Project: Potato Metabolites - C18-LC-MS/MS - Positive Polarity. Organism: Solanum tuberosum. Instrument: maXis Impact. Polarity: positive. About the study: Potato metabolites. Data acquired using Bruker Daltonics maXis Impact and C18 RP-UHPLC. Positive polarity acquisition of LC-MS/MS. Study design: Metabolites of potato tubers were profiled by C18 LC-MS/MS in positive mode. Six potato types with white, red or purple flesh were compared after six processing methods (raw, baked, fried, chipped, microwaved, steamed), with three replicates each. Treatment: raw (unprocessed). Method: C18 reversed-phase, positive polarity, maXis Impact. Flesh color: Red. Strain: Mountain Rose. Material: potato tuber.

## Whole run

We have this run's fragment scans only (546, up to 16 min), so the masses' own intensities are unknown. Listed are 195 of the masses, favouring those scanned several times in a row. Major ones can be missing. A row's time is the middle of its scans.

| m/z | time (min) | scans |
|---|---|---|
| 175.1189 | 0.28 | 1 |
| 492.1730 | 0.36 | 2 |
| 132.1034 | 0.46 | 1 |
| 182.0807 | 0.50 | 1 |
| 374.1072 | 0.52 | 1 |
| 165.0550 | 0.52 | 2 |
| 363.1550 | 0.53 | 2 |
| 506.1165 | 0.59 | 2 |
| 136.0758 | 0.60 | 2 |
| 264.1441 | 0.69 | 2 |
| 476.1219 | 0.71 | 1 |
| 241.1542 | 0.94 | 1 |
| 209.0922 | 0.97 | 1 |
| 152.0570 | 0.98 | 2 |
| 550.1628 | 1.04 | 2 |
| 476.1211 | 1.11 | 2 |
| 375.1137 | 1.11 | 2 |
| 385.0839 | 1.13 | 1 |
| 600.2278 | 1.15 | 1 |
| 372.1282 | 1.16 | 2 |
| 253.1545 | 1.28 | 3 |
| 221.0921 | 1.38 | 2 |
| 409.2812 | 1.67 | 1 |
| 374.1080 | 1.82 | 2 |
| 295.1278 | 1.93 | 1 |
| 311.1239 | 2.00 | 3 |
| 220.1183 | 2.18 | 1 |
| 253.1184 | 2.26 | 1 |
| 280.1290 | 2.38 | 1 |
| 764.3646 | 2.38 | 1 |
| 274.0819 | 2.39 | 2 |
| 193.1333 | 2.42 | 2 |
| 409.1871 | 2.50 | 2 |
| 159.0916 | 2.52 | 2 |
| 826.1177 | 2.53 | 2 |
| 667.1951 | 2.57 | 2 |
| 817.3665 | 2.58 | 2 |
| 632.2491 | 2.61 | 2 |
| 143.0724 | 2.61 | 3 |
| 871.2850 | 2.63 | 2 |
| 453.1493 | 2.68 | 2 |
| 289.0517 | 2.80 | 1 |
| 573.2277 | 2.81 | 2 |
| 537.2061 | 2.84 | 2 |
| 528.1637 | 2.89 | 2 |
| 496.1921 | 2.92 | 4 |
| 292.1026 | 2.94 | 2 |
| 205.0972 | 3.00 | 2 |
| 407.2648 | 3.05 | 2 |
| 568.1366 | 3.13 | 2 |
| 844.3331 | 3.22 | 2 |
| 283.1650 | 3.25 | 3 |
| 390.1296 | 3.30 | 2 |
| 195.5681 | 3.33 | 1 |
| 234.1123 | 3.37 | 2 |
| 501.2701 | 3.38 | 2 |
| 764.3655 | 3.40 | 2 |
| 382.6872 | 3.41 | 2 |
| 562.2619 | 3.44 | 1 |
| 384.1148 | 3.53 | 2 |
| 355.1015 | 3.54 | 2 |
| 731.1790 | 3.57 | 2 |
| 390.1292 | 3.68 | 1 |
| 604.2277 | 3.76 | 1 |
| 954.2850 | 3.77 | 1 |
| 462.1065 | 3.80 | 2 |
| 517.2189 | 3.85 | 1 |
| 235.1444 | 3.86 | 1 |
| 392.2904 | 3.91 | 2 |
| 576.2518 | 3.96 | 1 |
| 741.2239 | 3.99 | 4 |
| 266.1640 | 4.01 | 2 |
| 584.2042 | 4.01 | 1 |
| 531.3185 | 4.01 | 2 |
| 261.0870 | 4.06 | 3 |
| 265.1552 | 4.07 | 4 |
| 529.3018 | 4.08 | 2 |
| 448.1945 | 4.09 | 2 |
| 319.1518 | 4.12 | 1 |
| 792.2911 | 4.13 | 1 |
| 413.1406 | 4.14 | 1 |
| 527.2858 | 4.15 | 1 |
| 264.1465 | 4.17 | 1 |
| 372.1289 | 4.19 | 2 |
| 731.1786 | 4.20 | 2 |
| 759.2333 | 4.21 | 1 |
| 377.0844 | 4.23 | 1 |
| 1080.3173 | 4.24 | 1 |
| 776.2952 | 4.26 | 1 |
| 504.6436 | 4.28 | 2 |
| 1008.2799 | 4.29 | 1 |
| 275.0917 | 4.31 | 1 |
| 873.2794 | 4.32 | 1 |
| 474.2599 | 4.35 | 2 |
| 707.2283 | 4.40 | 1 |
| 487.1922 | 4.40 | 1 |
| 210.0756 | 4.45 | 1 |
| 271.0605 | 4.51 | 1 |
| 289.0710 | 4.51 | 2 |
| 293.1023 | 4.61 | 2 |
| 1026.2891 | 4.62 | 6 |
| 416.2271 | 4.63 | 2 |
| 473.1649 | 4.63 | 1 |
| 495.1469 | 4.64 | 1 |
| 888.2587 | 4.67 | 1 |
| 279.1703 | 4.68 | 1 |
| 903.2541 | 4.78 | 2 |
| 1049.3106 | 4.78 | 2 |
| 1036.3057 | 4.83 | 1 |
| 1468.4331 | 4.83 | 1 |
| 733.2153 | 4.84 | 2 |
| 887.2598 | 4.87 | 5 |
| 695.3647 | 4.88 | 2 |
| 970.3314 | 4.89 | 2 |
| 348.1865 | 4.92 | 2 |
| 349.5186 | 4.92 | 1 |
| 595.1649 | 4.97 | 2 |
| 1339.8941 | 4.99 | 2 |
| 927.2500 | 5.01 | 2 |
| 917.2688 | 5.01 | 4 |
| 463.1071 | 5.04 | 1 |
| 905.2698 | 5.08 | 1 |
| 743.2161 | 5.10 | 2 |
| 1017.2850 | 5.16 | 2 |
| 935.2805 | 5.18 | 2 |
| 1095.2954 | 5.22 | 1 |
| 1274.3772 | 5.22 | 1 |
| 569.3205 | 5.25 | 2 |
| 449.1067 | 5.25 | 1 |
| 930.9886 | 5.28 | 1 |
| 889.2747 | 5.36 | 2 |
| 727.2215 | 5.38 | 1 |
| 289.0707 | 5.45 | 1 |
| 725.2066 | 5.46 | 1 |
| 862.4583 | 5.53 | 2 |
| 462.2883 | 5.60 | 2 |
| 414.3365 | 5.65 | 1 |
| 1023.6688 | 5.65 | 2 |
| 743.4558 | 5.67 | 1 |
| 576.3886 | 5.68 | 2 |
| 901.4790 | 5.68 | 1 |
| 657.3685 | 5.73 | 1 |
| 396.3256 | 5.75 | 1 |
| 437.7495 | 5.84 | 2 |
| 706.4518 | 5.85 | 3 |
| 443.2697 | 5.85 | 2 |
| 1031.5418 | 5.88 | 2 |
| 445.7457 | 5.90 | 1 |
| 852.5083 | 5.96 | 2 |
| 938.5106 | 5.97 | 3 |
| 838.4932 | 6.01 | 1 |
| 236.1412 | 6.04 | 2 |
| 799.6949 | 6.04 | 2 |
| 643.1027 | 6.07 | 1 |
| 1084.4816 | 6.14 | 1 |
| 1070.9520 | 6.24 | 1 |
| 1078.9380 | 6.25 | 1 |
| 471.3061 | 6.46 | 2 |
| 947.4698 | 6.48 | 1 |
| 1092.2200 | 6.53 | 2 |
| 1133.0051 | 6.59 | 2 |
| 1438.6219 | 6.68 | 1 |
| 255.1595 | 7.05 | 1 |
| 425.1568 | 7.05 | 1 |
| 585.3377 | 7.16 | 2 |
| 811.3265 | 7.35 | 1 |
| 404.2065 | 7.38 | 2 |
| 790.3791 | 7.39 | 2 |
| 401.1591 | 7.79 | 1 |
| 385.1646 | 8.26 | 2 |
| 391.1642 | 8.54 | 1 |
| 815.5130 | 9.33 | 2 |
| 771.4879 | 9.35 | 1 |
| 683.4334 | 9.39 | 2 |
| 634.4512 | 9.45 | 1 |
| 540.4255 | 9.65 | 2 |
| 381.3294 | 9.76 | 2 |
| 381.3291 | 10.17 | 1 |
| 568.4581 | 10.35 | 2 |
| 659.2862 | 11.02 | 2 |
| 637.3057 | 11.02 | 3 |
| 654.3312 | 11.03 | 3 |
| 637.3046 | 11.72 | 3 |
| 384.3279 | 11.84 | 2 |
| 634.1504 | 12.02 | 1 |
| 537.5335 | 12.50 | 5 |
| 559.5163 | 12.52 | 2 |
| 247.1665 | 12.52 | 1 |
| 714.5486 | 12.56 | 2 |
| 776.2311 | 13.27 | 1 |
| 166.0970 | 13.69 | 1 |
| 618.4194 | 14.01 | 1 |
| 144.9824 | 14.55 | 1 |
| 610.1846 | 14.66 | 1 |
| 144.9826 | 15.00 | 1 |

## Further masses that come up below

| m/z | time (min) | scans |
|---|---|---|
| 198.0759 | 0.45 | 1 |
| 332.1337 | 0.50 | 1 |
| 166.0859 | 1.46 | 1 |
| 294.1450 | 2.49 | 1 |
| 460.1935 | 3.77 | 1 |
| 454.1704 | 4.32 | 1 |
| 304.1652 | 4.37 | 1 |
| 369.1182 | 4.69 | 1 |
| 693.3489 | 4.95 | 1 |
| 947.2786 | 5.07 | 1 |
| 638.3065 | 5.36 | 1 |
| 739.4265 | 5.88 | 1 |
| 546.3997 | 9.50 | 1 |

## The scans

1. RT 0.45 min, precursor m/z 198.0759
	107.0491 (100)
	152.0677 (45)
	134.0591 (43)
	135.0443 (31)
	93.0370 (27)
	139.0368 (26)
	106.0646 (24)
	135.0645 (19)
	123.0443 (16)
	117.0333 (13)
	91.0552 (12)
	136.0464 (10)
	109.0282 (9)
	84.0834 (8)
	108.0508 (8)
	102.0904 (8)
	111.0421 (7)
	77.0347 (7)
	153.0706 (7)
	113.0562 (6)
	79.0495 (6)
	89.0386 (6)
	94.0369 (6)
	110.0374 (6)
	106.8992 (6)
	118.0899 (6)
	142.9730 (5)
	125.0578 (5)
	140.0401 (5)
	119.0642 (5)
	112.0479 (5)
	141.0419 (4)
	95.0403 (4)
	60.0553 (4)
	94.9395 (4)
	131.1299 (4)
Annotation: [M+H]+ of C9H11NO4; best candidate, uncertain: dopa, NC(Cc1ccc(O)c(O)c1)C(=O)O. Class: Carboxylic acids and derivatives.
Possible structures for C9H11NO4 [M+H]+ (probability):
- dopa, NC(Cc1ccc(O)c(O)c1)C(=O)O: 0.53
- NC(O)Cc1ccc(O)c(OC=O)c1 (in silico): 0.09
- none of these: 0.38
Annotated peaks:
- 89.0386: C7H5+
- 91.0552: C7H7+
- 106.0646: C7H8N+ (loss of C2H4O4)
- 107.0491: C7H7O+ (loss of C2H5NO3)
- 109.0282: C6H5O2+ (loss of C3H7NO2)
- 117.0333: C8H5O+
- 123.0443: C7H7O2+ (loss of C2H5NO2)
- 134.0591: C8H8NO+ (loss of CH2O2 + H2O)
- 135.0443: C8H7O2+ (loss of CH5NO2)

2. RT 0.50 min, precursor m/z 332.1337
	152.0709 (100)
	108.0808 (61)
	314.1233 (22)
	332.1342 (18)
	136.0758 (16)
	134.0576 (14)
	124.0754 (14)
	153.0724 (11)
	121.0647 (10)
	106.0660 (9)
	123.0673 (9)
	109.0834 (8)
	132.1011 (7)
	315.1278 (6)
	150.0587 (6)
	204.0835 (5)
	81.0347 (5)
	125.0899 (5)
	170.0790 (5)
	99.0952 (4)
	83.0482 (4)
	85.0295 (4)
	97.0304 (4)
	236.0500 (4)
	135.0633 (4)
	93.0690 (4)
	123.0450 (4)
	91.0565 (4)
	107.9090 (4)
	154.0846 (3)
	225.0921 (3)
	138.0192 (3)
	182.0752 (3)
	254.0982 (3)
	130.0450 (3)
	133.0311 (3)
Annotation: [M+H]+ of C14H21NO8; a weak lead is Pyridoxine + O-Hex, Cc1ncc(COC2OC(CO)C(O)C(O)C2O)c(CO)c1O or something close to it. Class: Pyridines and derivatives.
Possible structures for C14H21NO8 [M+H]+ (probability):
- Pyridoxine + O-Hex, Cc1ncc(COC2OC(CO)C(O)C(O)C2O)c(CO)c1O: 0.23
- Cc1ncc(COCC2OC(O)C(O)C(O)C2O)c(CO)c1O: 0.06
- Cc1ncc(COC2(CO)OC(CO)C(O)C2O)c(CO)c1O: 0.04
- none of these: 0.67
Annotated peaks:
- 83.0482: C5H7O+
- 93.0690: C7H9+
- 106.0660: C7H8N+
- 108.0808: C7H10N+
- 121.0647: C8H9O+
- 123.0450: C7H7O2+
- 124.0754: C7H10NO+
- 132.1011: C6H14NO2+
- 136.0758: C8H10NO+
- 152.0709: C8H10NO2+
- 314.1233: C14H20NO7+ (loss of H2O)
- 332.1342: precursor

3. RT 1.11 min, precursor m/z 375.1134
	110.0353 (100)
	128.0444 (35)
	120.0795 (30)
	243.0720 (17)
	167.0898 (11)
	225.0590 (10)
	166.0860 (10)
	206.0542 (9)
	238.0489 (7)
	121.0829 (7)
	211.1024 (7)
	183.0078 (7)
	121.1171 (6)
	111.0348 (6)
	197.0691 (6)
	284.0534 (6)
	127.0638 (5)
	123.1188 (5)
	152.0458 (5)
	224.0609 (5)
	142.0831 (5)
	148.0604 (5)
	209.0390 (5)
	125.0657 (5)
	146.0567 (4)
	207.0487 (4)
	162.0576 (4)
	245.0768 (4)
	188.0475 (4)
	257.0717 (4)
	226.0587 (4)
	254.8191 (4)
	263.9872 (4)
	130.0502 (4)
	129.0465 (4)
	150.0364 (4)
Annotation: [M+H]+ of C13H18N4O9; best candidate, uncertain: Nc1c(C(=O)NC(CC(=O)O)C(=O)O)ncn1C1OC(CO)C(O)C1O.
Possible structures for C13H18N4O9 [M+H]+ (probability):
- Nc1c(C(=O)NC(CC(=O)O)C(=O)O)ncn1C1OC(CO)C(O)C1O: 0.54
- none of these: 0.46
Annotated peaks:
- 110.0353: C4H4N3O+
- 146.0567: C4H8N3O3+
- 148.0604: C5H10NO4+
- 152.0458: C6H6N3O2+
- 166.0860: C9H12NO2+
- 211.1024: C5H15N4O5+
- 243.0720: C8H11N4O5+
- 257.0717: C5H13N4O8+

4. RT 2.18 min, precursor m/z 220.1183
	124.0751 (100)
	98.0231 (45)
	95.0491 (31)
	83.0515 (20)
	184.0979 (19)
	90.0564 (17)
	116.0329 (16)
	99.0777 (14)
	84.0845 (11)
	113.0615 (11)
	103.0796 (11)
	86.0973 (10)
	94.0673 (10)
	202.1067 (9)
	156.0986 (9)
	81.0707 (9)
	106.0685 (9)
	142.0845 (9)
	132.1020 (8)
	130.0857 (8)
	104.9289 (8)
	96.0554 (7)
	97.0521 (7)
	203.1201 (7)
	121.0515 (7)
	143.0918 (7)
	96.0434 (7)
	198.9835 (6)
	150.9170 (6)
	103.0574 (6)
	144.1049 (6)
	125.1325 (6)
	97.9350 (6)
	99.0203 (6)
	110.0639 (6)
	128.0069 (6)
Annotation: [M+H]+ of C9H17NO5; best candidate, uncertain: pantothenic acid, CC(C)(CO)C(O)C(=O)NCCC(=O)O.
Possible structures for C9H17NO5 [M+H]+ (probability):
- pantothenic acid, CC(C)(CO)C(O)C(=O)NCCC(=O)O: 0.58
- 3-[(2,4-dihydroxy-4-methylpentanoyl)amino]propanoic acid, CC(C)(O)CC(O)C(=O)NCCC(=O)O: 0.04
- none of these: 0.38
Annotated peaks:
- 81.0707: C6H9+
- 86.0973: C5H12N+
- 95.0491: C6H7O+
- 96.0434: C5H6NO+
- 98.0231: C4H4NO2+
- 124.0751: C7H10NO+
- 130.0857: C6H12NO2+ (loss of C3H6O3)
- 132.1020: C6H14NO2+ (loss of C3H4O3)
- 184.0979: C9H14NO3+ (loss of 2 H2O)
- 202.1067: C9H16NO4+ (loss of H2O)

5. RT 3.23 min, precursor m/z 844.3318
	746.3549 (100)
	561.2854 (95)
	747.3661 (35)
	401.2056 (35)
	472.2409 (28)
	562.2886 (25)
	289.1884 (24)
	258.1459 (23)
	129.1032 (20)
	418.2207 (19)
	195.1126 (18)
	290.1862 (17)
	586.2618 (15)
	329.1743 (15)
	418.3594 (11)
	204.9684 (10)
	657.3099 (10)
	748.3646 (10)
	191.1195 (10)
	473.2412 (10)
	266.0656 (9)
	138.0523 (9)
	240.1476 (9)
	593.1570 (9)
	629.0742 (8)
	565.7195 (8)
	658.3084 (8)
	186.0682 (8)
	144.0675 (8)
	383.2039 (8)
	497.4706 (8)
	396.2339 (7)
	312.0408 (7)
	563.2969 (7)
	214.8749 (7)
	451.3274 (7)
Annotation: Likely CC(=O)NC1C(OP(=O)(O)O)OC(CO)C(O)C1OC(C)C(=O)NC(C)C(=O)NC(CCC(=O)NC(CCCCN)C(=O)NC(C)C(=O)NC(C)C(=O)O)C(=O)O or a close isomer (C31H54N7O18P, [M+H]+).
Annotated peaks:
- 129.1032: C6H13N2O+
- 240.1476: C8H23N3O3P+
- 746.3549: C31H52N7O14+ (loss of H3PO4)

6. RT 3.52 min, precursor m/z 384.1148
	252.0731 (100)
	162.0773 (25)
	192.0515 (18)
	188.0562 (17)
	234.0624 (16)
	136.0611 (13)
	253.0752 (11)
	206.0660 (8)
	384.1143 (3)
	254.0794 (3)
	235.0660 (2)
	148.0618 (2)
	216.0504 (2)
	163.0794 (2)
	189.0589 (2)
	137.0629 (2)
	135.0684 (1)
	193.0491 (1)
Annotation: Putatively S-N6-succinyladenosine (C14H17N5O8, [M+H]+): O=C(O)CC(Nc1ncnc2c1ncn2C1OC(CO)C(O)C1O)C(=O)O. Belongs to Nucleosides, nucleotides, and analogues > Purine nucleosides.
Annotated peaks:
- 148.0618: C6H6N5+
- 162.0773: C7H8N5+
- 192.0515: C7H6N5O2+
- 234.0624: C9H8N5O3+
- 252.0731: C9H10N5O4+ (piece *n1cnc2c(NC(CC(=O)O)C(=O)O)ncnc21)
- 384.1143: precursor

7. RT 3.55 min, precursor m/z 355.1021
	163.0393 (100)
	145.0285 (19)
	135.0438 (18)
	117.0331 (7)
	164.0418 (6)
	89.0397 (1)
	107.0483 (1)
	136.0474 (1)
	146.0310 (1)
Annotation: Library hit: Chlorogenic Acid; C16H18O9; [M+H]+; O=C(C=Cc1ccc(O)c(O)c1)OC1CC(O)(C(=O)O)CC(O)C1O. The spectrum does not separate it from Cryptochlorogenic acid (O=C(C=Cc1ccc(O)c(O)c1)OC1C(O)CC(O)(C(=O)O)CC1O). Class: Organooxygen compounds.
Annotated peaks:
- 107.0483: C7H7O+
- 117.0331: C8H5O+
- 135.0438: C8H7O2+
- 145.0285: C9H5O2+
- 163.0393: C9H7O3+

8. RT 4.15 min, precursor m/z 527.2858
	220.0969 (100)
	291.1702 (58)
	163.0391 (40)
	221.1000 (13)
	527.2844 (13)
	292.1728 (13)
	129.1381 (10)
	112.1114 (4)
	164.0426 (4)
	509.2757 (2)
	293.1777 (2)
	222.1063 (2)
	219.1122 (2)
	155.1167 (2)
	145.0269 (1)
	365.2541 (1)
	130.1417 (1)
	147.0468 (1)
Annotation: [M+H]+ of C28H38N4O6; best candidate, uncertain: O=C(C=Cc1ccc(O)c(O)c1)NCCCNCCCCNCCCNC(=O)C=Cc1ccc(O)c(O)c1. Class: Cinnamic acids and derivatives.
Possible structures for C28H38N4O6 [M+H]+ (probability):
- O=C(C=Cc1ccc(O)c(O)c1)NCCCNCCCCNCCCNC(=O)C=Cc1ccc(O)c(O)c1: 0.64
- NCCCNCCCCN(CCCNC(=O)C=Cc1ccc(O)c(O)c1)C(=O)C=Cc1ccc(O)c(O)c1: 0.04
- NCCCN(CCCCN(CCCN)C(=O)C=Cc1ccc(O)c(O)c1)C(=O)C=Cc1ccc(O)c(O)c1: 0.04
- none of these: 0.28
Annotated peaks:
- 112.1114: C7H14N+
- 129.1381: C7H17N2+
- 163.0391: C9H7O3+
- 220.0969: C12H14NO3+
- 291.1702: C16H23N2O3+
- 527.2844: precursor

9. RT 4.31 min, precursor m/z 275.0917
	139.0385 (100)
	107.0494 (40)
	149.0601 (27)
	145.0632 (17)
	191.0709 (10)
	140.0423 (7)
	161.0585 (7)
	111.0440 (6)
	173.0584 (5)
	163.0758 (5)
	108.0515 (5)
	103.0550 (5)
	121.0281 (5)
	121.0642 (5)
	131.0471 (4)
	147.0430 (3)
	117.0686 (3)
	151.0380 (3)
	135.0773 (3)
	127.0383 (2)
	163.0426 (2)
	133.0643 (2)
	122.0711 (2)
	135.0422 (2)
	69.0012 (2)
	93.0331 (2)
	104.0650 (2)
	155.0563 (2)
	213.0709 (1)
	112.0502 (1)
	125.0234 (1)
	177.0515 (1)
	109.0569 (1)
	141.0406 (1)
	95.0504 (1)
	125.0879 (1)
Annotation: Level 2: Afzelechin | C15H14O5 | [M+H]+ | Oc1ccc(C2Oc3cc(O)cc(O)c3CC2O)cc1. Compound class: Phenylpropanoids and polyketides > Flavonoids.
Annotated peaks:
- 93.0331: C6H5O+ (piece *c1ccc(O)cc1)
- 103.0550: C8H7+
- 107.0494: C7H7O+ hydroxybenzyl
- 111.0440: C6H7O2+
- 121.0642: C8H9O+
- 133.0643: C9H9O+
- 139.0385: C7H7O3+
- 149.0601: C9H9O2+
- 163.0758: C10H11O2+
- 191.0709: C11H11O3+ (loss of C4H4O2)

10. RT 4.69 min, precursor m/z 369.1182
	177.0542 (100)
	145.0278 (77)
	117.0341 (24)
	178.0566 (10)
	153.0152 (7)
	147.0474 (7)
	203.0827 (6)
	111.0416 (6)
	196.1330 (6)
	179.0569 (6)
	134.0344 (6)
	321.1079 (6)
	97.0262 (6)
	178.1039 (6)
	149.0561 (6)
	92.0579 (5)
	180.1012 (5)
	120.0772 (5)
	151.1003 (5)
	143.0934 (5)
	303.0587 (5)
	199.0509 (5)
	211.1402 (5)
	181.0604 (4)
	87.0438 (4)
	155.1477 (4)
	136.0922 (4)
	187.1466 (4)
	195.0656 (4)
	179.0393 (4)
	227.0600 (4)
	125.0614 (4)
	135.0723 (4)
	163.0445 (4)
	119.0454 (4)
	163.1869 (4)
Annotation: [M+H]+ of C17H20O9; best candidate, uncertain: 3-O-Feruloylquinic acid, COc1cc(C=CC(=O)OC2CC(O)(C(=O)O)CC(O)C2O)ccc1O. Class: Cinnamic acids and derivatives.
Possible structures for C17H20O9 [M+H]+ (probability):
- 3-O-Feruloylquinic acid, COc1cc(C=CC(=O)OC2CC(O)(C(=O)O)CC(O)C2O)ccc1O: 0.58
- 4-Feruloylquinic acid, COc1cc(C=CC(=O)OC2C(O)CC(O)(C(=O)O)CC2O)ccc1O: 0.08
- COc1cc(C=CC(=O)OC2CC(O)(OC=O)CC(O)C2O)ccc1O: 0.05
- COc1cc(C=CC(=O)OC2CCC(O)(O)C(O)(C(=O)O)C2)ccc1O: 0.05
- none of these: 0.24
Annotated peaks:
- 87.0438: C4H7O2+
- 117.0341: C8H5O+
- 145.0278: C9H5O2+
- 177.0542: C10H9O3+

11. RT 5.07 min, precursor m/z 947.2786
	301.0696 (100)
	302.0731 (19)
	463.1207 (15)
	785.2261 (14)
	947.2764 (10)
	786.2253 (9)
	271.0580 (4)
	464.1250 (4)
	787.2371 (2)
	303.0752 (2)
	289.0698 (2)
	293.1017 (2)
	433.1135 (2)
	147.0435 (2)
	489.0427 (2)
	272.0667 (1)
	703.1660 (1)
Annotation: [M]+ of C44H51O23; a weak lead is COc1cc(C=CC(=O)OC2C(C)OC(OCC3OC(Oc4cc5c(OC6OC(CO)C(O)C(O)C6O)cc(O)cc5[o+]c4-c4ccc(O)c(OC)c4)C(O)C(O)C3O)C(O)C2O)ccc1O or something close to it. Class: Flavonoids.
Possible structures for C44H51O23 [M]+ (probability):
- COc1cc(C=CC(=O)OC2C(C)OC(OCC3OC(Oc4cc5c(OC6OC(CO)C(O)C(O)C6O)cc(O)cc5[o+]c4-c4ccc(O)c(OC)c4)C(O)C(O)C3O)C(O)C2O)ccc1O: 0.16
- none of these: 0.84
Annotated peaks:
- 301.0696: C16H13O6+
- 463.1207: C22H23O11+
- 785.2261: C38H41O18+
- 947.2764: precursor

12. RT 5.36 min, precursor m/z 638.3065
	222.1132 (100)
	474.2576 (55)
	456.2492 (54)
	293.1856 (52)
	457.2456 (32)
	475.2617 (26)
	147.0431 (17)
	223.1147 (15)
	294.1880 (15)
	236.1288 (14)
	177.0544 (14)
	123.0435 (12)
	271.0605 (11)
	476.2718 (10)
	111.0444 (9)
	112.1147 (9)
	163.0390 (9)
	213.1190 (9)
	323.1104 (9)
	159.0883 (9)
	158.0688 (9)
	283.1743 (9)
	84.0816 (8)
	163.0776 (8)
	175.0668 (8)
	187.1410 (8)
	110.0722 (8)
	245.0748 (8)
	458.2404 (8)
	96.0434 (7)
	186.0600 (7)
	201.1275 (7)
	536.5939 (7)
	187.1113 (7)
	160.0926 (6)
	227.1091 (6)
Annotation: [M+H]+ of C34H43N3O9; best candidate, uncertain: O=C(CCc1ccc(O)c(O)c1)NCCCCN(CCCNC(=O)CCc1ccc(O)c(O)c1)C(=O)CCc1ccc(O)c(O)c1. Class: Phenols.
Possible structures for C34H43N3O9 [M+H]+ (probability):
- O=C(CCc1ccc(O)c(O)c1)NCCCCN(CCCNC(=O)CCc1ccc(O)c(O)c1)C(=O)CCc1ccc(O)c(O)c1: 0.54
- none of these: 0.46
Annotated peaks:
- 84.0816: C5H10N+
- 96.0434: C5H6NO+
- 111.0444: C6H7O2+
- 123.0435: C7H7O2+
- 163.0390: C9H7O3+
- 177.0544: C10H9O3+
- 186.0600: C4H12NO7+
- 187.1113: C13H15O+
- 201.1275: C14H17O+
- 222.1132: C12H16NO3+
- 236.1288: C13H18NO3+
- 271.0605: C15H11O5+
- 283.1743: C12H27O7+
- 293.1856: C16H25N2O3+
- 456.2492: C25H34N3O5+
- 476.2718: C32H34N3O+

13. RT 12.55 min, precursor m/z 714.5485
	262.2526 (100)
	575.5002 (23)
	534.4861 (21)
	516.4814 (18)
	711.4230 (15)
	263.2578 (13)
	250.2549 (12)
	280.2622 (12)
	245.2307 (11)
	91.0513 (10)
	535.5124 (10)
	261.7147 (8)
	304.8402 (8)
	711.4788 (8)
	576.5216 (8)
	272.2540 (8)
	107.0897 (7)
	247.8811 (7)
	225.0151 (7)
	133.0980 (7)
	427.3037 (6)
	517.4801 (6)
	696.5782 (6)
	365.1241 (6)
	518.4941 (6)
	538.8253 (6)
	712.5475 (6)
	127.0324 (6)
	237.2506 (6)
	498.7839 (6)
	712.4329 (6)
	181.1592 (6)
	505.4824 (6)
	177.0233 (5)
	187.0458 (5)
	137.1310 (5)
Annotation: Probably HexCer 34:2;O3, C40H75NO9, as [M+H]+.
Annotated peaks:
- 181.1592: C12H21O+
- 187.0458: C4H11O8+
- 262.2526: C18H32N+
- 280.2622: C18H34NO+
- 427.3037: C24H43O6+
- 517.4801: C31H65O5+
- 518.4941: C34H64NO2+
- 534.4861: C34H64NO3+
- 575.5002: C37H67O4+
- 576.5216: C33H70NO6+

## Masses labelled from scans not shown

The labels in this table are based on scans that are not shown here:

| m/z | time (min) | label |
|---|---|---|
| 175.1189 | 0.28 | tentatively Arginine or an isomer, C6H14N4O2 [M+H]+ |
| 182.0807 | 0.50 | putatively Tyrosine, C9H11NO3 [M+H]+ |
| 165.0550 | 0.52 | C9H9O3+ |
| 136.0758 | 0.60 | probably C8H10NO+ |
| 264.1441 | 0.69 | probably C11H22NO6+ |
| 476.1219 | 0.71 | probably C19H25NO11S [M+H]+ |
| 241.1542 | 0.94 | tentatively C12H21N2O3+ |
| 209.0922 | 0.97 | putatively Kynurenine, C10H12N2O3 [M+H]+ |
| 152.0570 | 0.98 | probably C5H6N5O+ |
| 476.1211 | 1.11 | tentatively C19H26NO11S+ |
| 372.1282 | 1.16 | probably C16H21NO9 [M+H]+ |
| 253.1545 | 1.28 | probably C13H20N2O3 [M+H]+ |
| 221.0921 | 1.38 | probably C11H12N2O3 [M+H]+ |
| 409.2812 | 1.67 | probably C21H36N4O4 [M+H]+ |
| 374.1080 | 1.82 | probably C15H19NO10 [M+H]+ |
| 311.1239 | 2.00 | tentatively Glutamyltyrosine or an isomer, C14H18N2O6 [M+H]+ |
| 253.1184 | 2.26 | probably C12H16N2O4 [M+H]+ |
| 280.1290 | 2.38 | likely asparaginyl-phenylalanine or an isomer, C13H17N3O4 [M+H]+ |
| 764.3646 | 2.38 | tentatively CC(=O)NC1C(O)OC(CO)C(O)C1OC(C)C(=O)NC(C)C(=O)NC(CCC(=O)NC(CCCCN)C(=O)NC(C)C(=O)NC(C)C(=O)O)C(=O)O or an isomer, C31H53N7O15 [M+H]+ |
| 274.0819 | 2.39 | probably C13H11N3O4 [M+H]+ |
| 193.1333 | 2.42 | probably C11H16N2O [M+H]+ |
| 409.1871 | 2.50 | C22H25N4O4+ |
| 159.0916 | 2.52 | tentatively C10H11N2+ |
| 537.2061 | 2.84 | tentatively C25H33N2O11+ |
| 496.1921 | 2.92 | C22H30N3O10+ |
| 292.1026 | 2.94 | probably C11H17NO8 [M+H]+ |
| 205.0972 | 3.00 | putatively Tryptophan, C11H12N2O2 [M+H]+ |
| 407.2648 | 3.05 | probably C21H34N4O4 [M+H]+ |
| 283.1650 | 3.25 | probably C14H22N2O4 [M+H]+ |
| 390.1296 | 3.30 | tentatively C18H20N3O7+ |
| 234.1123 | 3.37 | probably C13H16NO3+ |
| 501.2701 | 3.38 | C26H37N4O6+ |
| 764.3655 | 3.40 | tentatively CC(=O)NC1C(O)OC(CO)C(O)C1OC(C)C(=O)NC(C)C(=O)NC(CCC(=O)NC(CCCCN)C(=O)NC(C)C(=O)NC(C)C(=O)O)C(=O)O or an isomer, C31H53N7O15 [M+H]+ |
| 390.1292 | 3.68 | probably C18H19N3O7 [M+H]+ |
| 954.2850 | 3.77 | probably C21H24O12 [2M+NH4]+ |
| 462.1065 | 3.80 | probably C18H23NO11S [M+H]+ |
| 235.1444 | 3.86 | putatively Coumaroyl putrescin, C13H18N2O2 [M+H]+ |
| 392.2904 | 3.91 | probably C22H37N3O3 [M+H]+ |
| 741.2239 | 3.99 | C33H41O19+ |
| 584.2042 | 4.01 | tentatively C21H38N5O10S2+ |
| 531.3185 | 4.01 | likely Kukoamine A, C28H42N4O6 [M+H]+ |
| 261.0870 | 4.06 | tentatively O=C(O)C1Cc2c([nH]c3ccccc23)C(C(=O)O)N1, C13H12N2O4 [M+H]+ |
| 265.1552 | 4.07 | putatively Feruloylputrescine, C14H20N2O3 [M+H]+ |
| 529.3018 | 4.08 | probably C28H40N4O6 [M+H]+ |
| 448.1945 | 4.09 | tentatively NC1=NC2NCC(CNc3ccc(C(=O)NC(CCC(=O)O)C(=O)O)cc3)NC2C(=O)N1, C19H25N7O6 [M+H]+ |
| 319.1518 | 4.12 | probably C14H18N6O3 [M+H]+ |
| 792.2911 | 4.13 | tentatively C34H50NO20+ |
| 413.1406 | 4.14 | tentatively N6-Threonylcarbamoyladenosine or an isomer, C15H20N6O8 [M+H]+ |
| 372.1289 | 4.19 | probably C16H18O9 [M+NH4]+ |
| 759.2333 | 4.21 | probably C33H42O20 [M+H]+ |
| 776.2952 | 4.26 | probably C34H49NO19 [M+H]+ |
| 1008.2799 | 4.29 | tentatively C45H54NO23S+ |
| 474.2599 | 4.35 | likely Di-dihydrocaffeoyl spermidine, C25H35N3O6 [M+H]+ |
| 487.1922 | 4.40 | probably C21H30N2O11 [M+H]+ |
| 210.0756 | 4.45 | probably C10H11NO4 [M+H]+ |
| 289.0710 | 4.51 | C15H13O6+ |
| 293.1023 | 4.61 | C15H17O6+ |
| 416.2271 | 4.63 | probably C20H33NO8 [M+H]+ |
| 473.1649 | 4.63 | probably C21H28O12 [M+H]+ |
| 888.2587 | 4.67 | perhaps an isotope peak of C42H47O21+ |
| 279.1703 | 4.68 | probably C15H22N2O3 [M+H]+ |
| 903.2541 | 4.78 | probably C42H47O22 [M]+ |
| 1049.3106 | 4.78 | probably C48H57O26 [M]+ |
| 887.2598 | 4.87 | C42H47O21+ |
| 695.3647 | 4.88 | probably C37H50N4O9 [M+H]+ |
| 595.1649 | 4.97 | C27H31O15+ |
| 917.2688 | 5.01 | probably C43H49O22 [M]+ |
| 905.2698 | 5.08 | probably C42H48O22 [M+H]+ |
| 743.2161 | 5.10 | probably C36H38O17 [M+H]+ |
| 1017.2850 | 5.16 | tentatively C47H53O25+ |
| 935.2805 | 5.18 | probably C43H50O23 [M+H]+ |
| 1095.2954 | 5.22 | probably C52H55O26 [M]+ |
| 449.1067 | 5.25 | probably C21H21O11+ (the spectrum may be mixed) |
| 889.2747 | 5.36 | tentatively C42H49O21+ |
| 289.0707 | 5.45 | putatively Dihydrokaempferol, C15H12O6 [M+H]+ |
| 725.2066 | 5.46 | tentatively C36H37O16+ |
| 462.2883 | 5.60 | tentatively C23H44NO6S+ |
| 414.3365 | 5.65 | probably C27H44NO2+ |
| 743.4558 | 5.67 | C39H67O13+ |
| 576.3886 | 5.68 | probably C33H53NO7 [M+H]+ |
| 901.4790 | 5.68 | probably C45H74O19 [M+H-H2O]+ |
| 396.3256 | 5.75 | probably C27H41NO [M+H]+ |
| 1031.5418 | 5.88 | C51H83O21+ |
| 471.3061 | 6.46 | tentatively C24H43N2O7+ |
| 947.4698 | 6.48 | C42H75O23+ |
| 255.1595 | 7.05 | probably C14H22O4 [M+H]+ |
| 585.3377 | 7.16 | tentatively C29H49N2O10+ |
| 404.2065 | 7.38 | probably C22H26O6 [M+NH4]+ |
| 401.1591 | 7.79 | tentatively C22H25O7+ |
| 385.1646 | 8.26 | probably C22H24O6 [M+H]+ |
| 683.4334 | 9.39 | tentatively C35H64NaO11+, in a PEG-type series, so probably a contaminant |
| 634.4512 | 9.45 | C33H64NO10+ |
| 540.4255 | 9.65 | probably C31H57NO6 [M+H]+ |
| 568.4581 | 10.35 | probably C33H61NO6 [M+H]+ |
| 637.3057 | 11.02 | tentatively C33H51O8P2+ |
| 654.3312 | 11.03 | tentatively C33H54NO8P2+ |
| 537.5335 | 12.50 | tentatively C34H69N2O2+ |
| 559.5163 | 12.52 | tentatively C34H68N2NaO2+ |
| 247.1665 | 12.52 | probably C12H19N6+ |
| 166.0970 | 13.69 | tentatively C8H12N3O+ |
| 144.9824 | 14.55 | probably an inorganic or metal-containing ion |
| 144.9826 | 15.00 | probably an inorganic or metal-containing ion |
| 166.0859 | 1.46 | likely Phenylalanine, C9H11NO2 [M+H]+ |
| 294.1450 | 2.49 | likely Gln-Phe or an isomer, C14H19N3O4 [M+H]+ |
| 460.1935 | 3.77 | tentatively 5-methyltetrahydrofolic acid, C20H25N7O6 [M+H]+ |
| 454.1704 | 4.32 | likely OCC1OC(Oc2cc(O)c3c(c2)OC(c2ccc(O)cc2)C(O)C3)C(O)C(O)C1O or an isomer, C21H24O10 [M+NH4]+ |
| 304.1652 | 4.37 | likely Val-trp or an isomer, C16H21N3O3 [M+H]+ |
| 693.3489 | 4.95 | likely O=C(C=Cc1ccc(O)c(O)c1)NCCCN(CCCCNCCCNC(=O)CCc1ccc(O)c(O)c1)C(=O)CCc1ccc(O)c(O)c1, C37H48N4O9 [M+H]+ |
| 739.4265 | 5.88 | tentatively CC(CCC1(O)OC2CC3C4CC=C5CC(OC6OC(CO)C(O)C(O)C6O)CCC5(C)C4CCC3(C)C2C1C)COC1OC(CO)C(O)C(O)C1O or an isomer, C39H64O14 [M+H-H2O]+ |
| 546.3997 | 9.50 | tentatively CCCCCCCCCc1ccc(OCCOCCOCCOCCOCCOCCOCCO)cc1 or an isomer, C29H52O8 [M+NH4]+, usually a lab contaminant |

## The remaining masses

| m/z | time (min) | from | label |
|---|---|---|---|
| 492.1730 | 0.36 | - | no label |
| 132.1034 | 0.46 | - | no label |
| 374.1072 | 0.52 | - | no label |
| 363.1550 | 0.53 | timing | probably [2M+H]+ of the molecule that gives 182.0807 (putatively Tyrosine) |
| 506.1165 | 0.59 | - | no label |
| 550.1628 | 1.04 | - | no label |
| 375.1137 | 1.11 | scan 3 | tentatively Nc1c(C(=O)NC(CC(=O)O)C(=O)O)ncn1C1OC(CO)C(O)C1O, C13H18N4O9 [M+H]+ |
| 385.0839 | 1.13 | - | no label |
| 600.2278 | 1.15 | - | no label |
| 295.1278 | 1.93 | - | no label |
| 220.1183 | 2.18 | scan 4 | tentatively pantothenic acid, C9H17NO5 [M+H]+ |
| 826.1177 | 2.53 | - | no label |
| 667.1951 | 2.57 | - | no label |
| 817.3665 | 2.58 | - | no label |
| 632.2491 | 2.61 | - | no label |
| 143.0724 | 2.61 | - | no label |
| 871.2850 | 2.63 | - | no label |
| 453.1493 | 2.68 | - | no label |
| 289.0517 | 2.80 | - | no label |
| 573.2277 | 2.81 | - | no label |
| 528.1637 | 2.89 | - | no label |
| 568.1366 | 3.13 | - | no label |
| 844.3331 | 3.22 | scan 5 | likely CC(=O)NC1C(OP(=O)(O)O)OC(CO)C(O)C1OC(C)C(=O)NC(C)C(=O)NC(CCC(=O)NC(CCCCN)C(=O)NC(C)C(=O)NC(C)C(=O)O)C(=O)O or an isomer, C31H54N7O18P [M+H]+ |
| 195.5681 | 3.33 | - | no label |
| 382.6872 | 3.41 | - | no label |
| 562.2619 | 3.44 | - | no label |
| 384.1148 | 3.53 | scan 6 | putatively S-N6-succinyladenosine, C14H17N5O8 [M+H]+ |
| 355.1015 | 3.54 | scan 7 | putatively Chlorogenic Acid or an isomer, C16H18O9 [M+H]+ |
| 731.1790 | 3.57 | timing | probably [2M+Na]+ of the molecule that gives 355.1015 (putatively Chlorogenic Acid or an isomer) |
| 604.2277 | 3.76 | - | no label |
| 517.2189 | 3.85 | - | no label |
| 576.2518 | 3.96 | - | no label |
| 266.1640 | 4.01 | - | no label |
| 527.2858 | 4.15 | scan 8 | tentatively O=C(C=Cc1ccc(O)c(O)c1)NCCCNCCCCNCCCNC(=O)C=Cc1ccc(O)c(O)c1, C28H38N4O6 [M+H]+ |
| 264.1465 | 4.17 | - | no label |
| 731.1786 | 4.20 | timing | probably [2M+Na]+ of the molecule that gives 372.1289 (C16H18O9) |
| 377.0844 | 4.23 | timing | probably [M+Na]+ of the molecule that gives 372.1289 (C16H18O9) |
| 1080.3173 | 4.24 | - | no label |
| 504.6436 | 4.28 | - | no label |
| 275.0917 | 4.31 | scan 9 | putatively Afzelechin, C15H14O5 [M+H]+ |
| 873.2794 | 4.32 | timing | probably [2M+H]+ of the molecule that gives 454.1704 (C21H24O10) |
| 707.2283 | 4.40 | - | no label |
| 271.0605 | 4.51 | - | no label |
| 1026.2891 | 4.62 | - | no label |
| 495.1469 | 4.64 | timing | probably [M+Na]+ of the molecule that gives 473.1649 (C21H28O12) |
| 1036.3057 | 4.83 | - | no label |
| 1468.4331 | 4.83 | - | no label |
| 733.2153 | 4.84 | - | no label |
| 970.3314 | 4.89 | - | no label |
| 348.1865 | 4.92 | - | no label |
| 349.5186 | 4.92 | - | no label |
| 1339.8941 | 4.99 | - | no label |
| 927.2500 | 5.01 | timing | probably [M+Na]+ of the molecule that gives 905.2698 (C42H48O22) |
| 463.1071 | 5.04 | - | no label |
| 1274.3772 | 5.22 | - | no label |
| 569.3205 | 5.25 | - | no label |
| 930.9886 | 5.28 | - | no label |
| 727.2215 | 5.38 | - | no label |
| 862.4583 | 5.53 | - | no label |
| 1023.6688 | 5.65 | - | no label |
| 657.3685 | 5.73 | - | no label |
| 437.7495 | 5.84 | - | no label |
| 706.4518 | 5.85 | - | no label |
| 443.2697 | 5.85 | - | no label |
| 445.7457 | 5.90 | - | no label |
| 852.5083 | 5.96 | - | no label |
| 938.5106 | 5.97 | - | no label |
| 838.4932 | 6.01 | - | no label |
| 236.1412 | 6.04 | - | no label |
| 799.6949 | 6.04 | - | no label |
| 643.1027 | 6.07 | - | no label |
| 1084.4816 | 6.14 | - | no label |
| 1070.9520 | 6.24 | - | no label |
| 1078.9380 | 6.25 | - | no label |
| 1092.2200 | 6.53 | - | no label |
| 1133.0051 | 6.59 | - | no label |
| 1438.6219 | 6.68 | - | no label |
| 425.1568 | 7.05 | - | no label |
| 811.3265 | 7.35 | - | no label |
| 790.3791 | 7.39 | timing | probably [2M+NH4]+ of the molecule that gives 404.2065 (C22H26O6) |
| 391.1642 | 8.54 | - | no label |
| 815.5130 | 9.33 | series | likely an ethoxylated polymer, one of a series with steps of C2H4O |
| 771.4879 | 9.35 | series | likely an ethoxylated polymer, one of a series with steps of C2H4O |
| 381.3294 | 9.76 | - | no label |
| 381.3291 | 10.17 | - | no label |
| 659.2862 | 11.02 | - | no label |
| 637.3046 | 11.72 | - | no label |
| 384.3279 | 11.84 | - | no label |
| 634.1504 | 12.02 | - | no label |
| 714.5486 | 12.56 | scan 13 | likely HexCer 34:2;O3, C40H75NO9 [M+H]+ |
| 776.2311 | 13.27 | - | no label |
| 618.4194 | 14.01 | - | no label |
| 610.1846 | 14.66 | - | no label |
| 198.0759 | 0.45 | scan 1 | tentatively dopa, C9H11NO4 [M+H]+ |
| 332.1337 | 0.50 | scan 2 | tentatively Pyridoxine + O-Hex or an isomer, C14H21NO8 [M+H]+ |
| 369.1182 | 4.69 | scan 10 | tentatively 3-O-Feruloylquinic acid, C17H20O9 [M+H]+ |
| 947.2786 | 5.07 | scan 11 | tentatively COc1cc(C=CC(=O)OC2C(C)OC(OCC3OC(Oc4cc5c(OC6OC(CO)C(O)C(O)C6O)cc(O)cc5[o+]c4-c4ccc(O)c(OC)c4)C(O)C(O)C3O)C(O)C2O)ccc1O or an isomer, C44H51O23 [M]+ |
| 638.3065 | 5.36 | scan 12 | tentatively O=C(CCc1ccc(O)c(O)c1)NCCCCN(CCCNC(=O)CCc1ccc(O)c(O)c1)C(=O)CCc1ccc(O)c(O)c1, C34H43N3O9 [M+H]+ |

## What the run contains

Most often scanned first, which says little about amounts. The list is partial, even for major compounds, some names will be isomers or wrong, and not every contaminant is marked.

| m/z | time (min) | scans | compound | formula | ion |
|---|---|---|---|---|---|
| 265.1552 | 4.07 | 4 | putatively Feruloylputrescine | C14H20N2O3 | [M+H]+ |
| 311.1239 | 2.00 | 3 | tentatively Glutamyltyrosine or an isomer | C14H18N2O6 | [M+H]+ |
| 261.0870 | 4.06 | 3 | tentatively O=C(O)C1Cc2c([nH]c3ccccc23)C(C(=O)O)N1 | C13H12N2O4 | [M+H]+ |
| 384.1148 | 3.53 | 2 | putatively S-N6-succinyladenosine | C14H17N5O8 | [M+H]+ |
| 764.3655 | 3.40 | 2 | tentatively CC(=O)NC1C(O)OC(CO)C(O)C1OC(C)C(=O)NC(C)C(=O)NC(CCC(=O)NC(CCCCN)C(=O)NC(C)C(=O)NC(C)C(=O)O)C(=O)O or an isomer | C31H53N7O15 | [M+H]+ |
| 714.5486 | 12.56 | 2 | likely HexCer 34:2;O3 | C40H75NO9 | [M+H]+ |
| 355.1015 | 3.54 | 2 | putatively Chlorogenic Acid or an isomer | C16H18O9 | [M+H]+ |
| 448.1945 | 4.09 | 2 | tentatively NC1=NC2NCC(CNc3ccc(C(=O)NC(CCC(=O)O)C(=O)O)cc3)NC2C(=O)N1 | C19H25N7O6 | [M+H]+ |
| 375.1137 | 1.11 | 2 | tentatively Nc1c(C(=O)NC(CC(=O)O)C(=O)O)ncn1C1OC(CO)C(O)C1O | C13H18N4O9 | [M+H]+ |
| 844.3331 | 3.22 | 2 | likely CC(=O)NC1C(OP(=O)(O)O)OC(CO)C(O)C1OC(C)C(=O)NC(C)C(=O)NC(CCC(=O)NC(CCCCN)C(=O)NC(C)C(=O)NC(C)C(=O)O)C(=O)O or an isomer | C31H54N7O18P | [M+H]+ |
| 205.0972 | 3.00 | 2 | putatively Tryptophan | C11H12N2O2 | [M+H]+ |
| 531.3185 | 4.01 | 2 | likely Kukoamine A | C28H42N4O6 | [M+H]+ |
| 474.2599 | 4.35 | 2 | likely Di-dihydrocaffeoyl spermidine | C25H35N3O6 | [M+H]+ |
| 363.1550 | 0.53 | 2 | putatively Tyrosine | C9H11NO3 | probably [2M+H]+ |
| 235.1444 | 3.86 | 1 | putatively Coumaroyl putrescin | C13H18N2O2 | [M+H]+ |
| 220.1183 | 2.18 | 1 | tentatively pantothenic acid | C9H17NO5 | [M+H]+ |
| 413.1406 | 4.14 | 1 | tentatively N6-Threonylcarbamoyladenosine or an isomer | C15H20N6O8 | [M+H]+ |
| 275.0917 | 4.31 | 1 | putatively Afzelechin | C15H14O5 | [M+H]+ |
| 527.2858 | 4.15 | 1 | tentatively O=C(C=Cc1ccc(O)c(O)c1)NCCCNCCCCNCCCNC(=O)C=Cc1ccc(O)c(O)c1 | C28H38N4O6 | [M+H]+ |
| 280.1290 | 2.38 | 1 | likely asparaginyl-phenylalanine or an isomer | C13H17N3O4 | [M+H]+ |
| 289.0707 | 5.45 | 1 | putatively Dihydrokaempferol | C15H12O6 | [M+H]+ |
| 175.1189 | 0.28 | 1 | tentatively Arginine or an isomer | C6H14N4O2 | [M+H]+ |
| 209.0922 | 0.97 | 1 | putatively Kynurenine | C10H12N2O3 | [M+H]+ |
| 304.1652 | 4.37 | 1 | likely Val-trp or an isomer | C16H21N3O3 | [M+H]+ |
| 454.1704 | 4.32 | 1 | likely OCC1OC(Oc2cc(O)c3c(c2)OC(c2ccc(O)cc2)C(O)C3)C(O)C(O)C1O or an isomer | C21H24O10 | [M+NH4]+ |
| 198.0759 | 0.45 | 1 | tentatively dopa | C9H11NO4 | [M+H]+ |
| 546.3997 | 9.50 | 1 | tentatively CCCCCCCCCc1ccc(OCCOCCOCCOCCOCCOCCOCCO)cc1 or an isomer, usually a lab contaminant | C29H52O8 | [M+NH4]+ |
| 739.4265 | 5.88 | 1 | tentatively CC(CCC1(O)OC2CC3C4CC=C5CC(OC6OC(CO)C(O)C(O)C6O)CCC5(C)C4CCC3(C)C2C1C)COC1OC(CO)C(O)C(O)C1O or an isomer | C39H64O14 | [M+H-H2O]+ |
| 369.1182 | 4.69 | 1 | tentatively 3-O-Feruloylquinic acid | C17H20O9 | [M+H]+ |
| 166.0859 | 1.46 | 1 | likely Phenylalanine | C9H11NO2 | [M+H]+ |
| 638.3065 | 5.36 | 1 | tentatively O=C(CCc1ccc(O)c(O)c1)NCCCCN(CCCNC(=O)CCc1ccc(O)c(O)c1)C(=O)CCc1ccc(O)c(O)c1 | C34H43N3O9 | [M+H]+ |
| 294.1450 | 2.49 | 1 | likely Gln-Phe or an isomer | C14H19N3O4 | [M+H]+ |
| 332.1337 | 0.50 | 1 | tentatively Pyridoxine + O-Hex or an isomer | C14H21NO8 | [M+H]+ |
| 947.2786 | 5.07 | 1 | tentatively COc1cc(C=CC(=O)OC2C(C)OC(OCC3OC(Oc4cc5c(OC6OC(CO)C(O)C(O)C6O)cc(O)cc5[o+]c4-c4ccc(O)c(OC)c4)C(O)C(O)C3O)C(O)C2O)ccc1O or an isomer | C44H51O23 | [M]+ |
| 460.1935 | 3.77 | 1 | tentatively 5-methyltetrahydrofolic acid | C20H25N7O6 | [M+H]+ |
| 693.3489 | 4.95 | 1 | likely O=C(C=Cc1ccc(O)c(O)c1)NCCCN(CCCCNCCCNC(=O)CCc1ccc(O)c(O)c1)C(=O)CCc1ccc(O)c(O)c1 | C37H48N4O9 | [M+H]+ |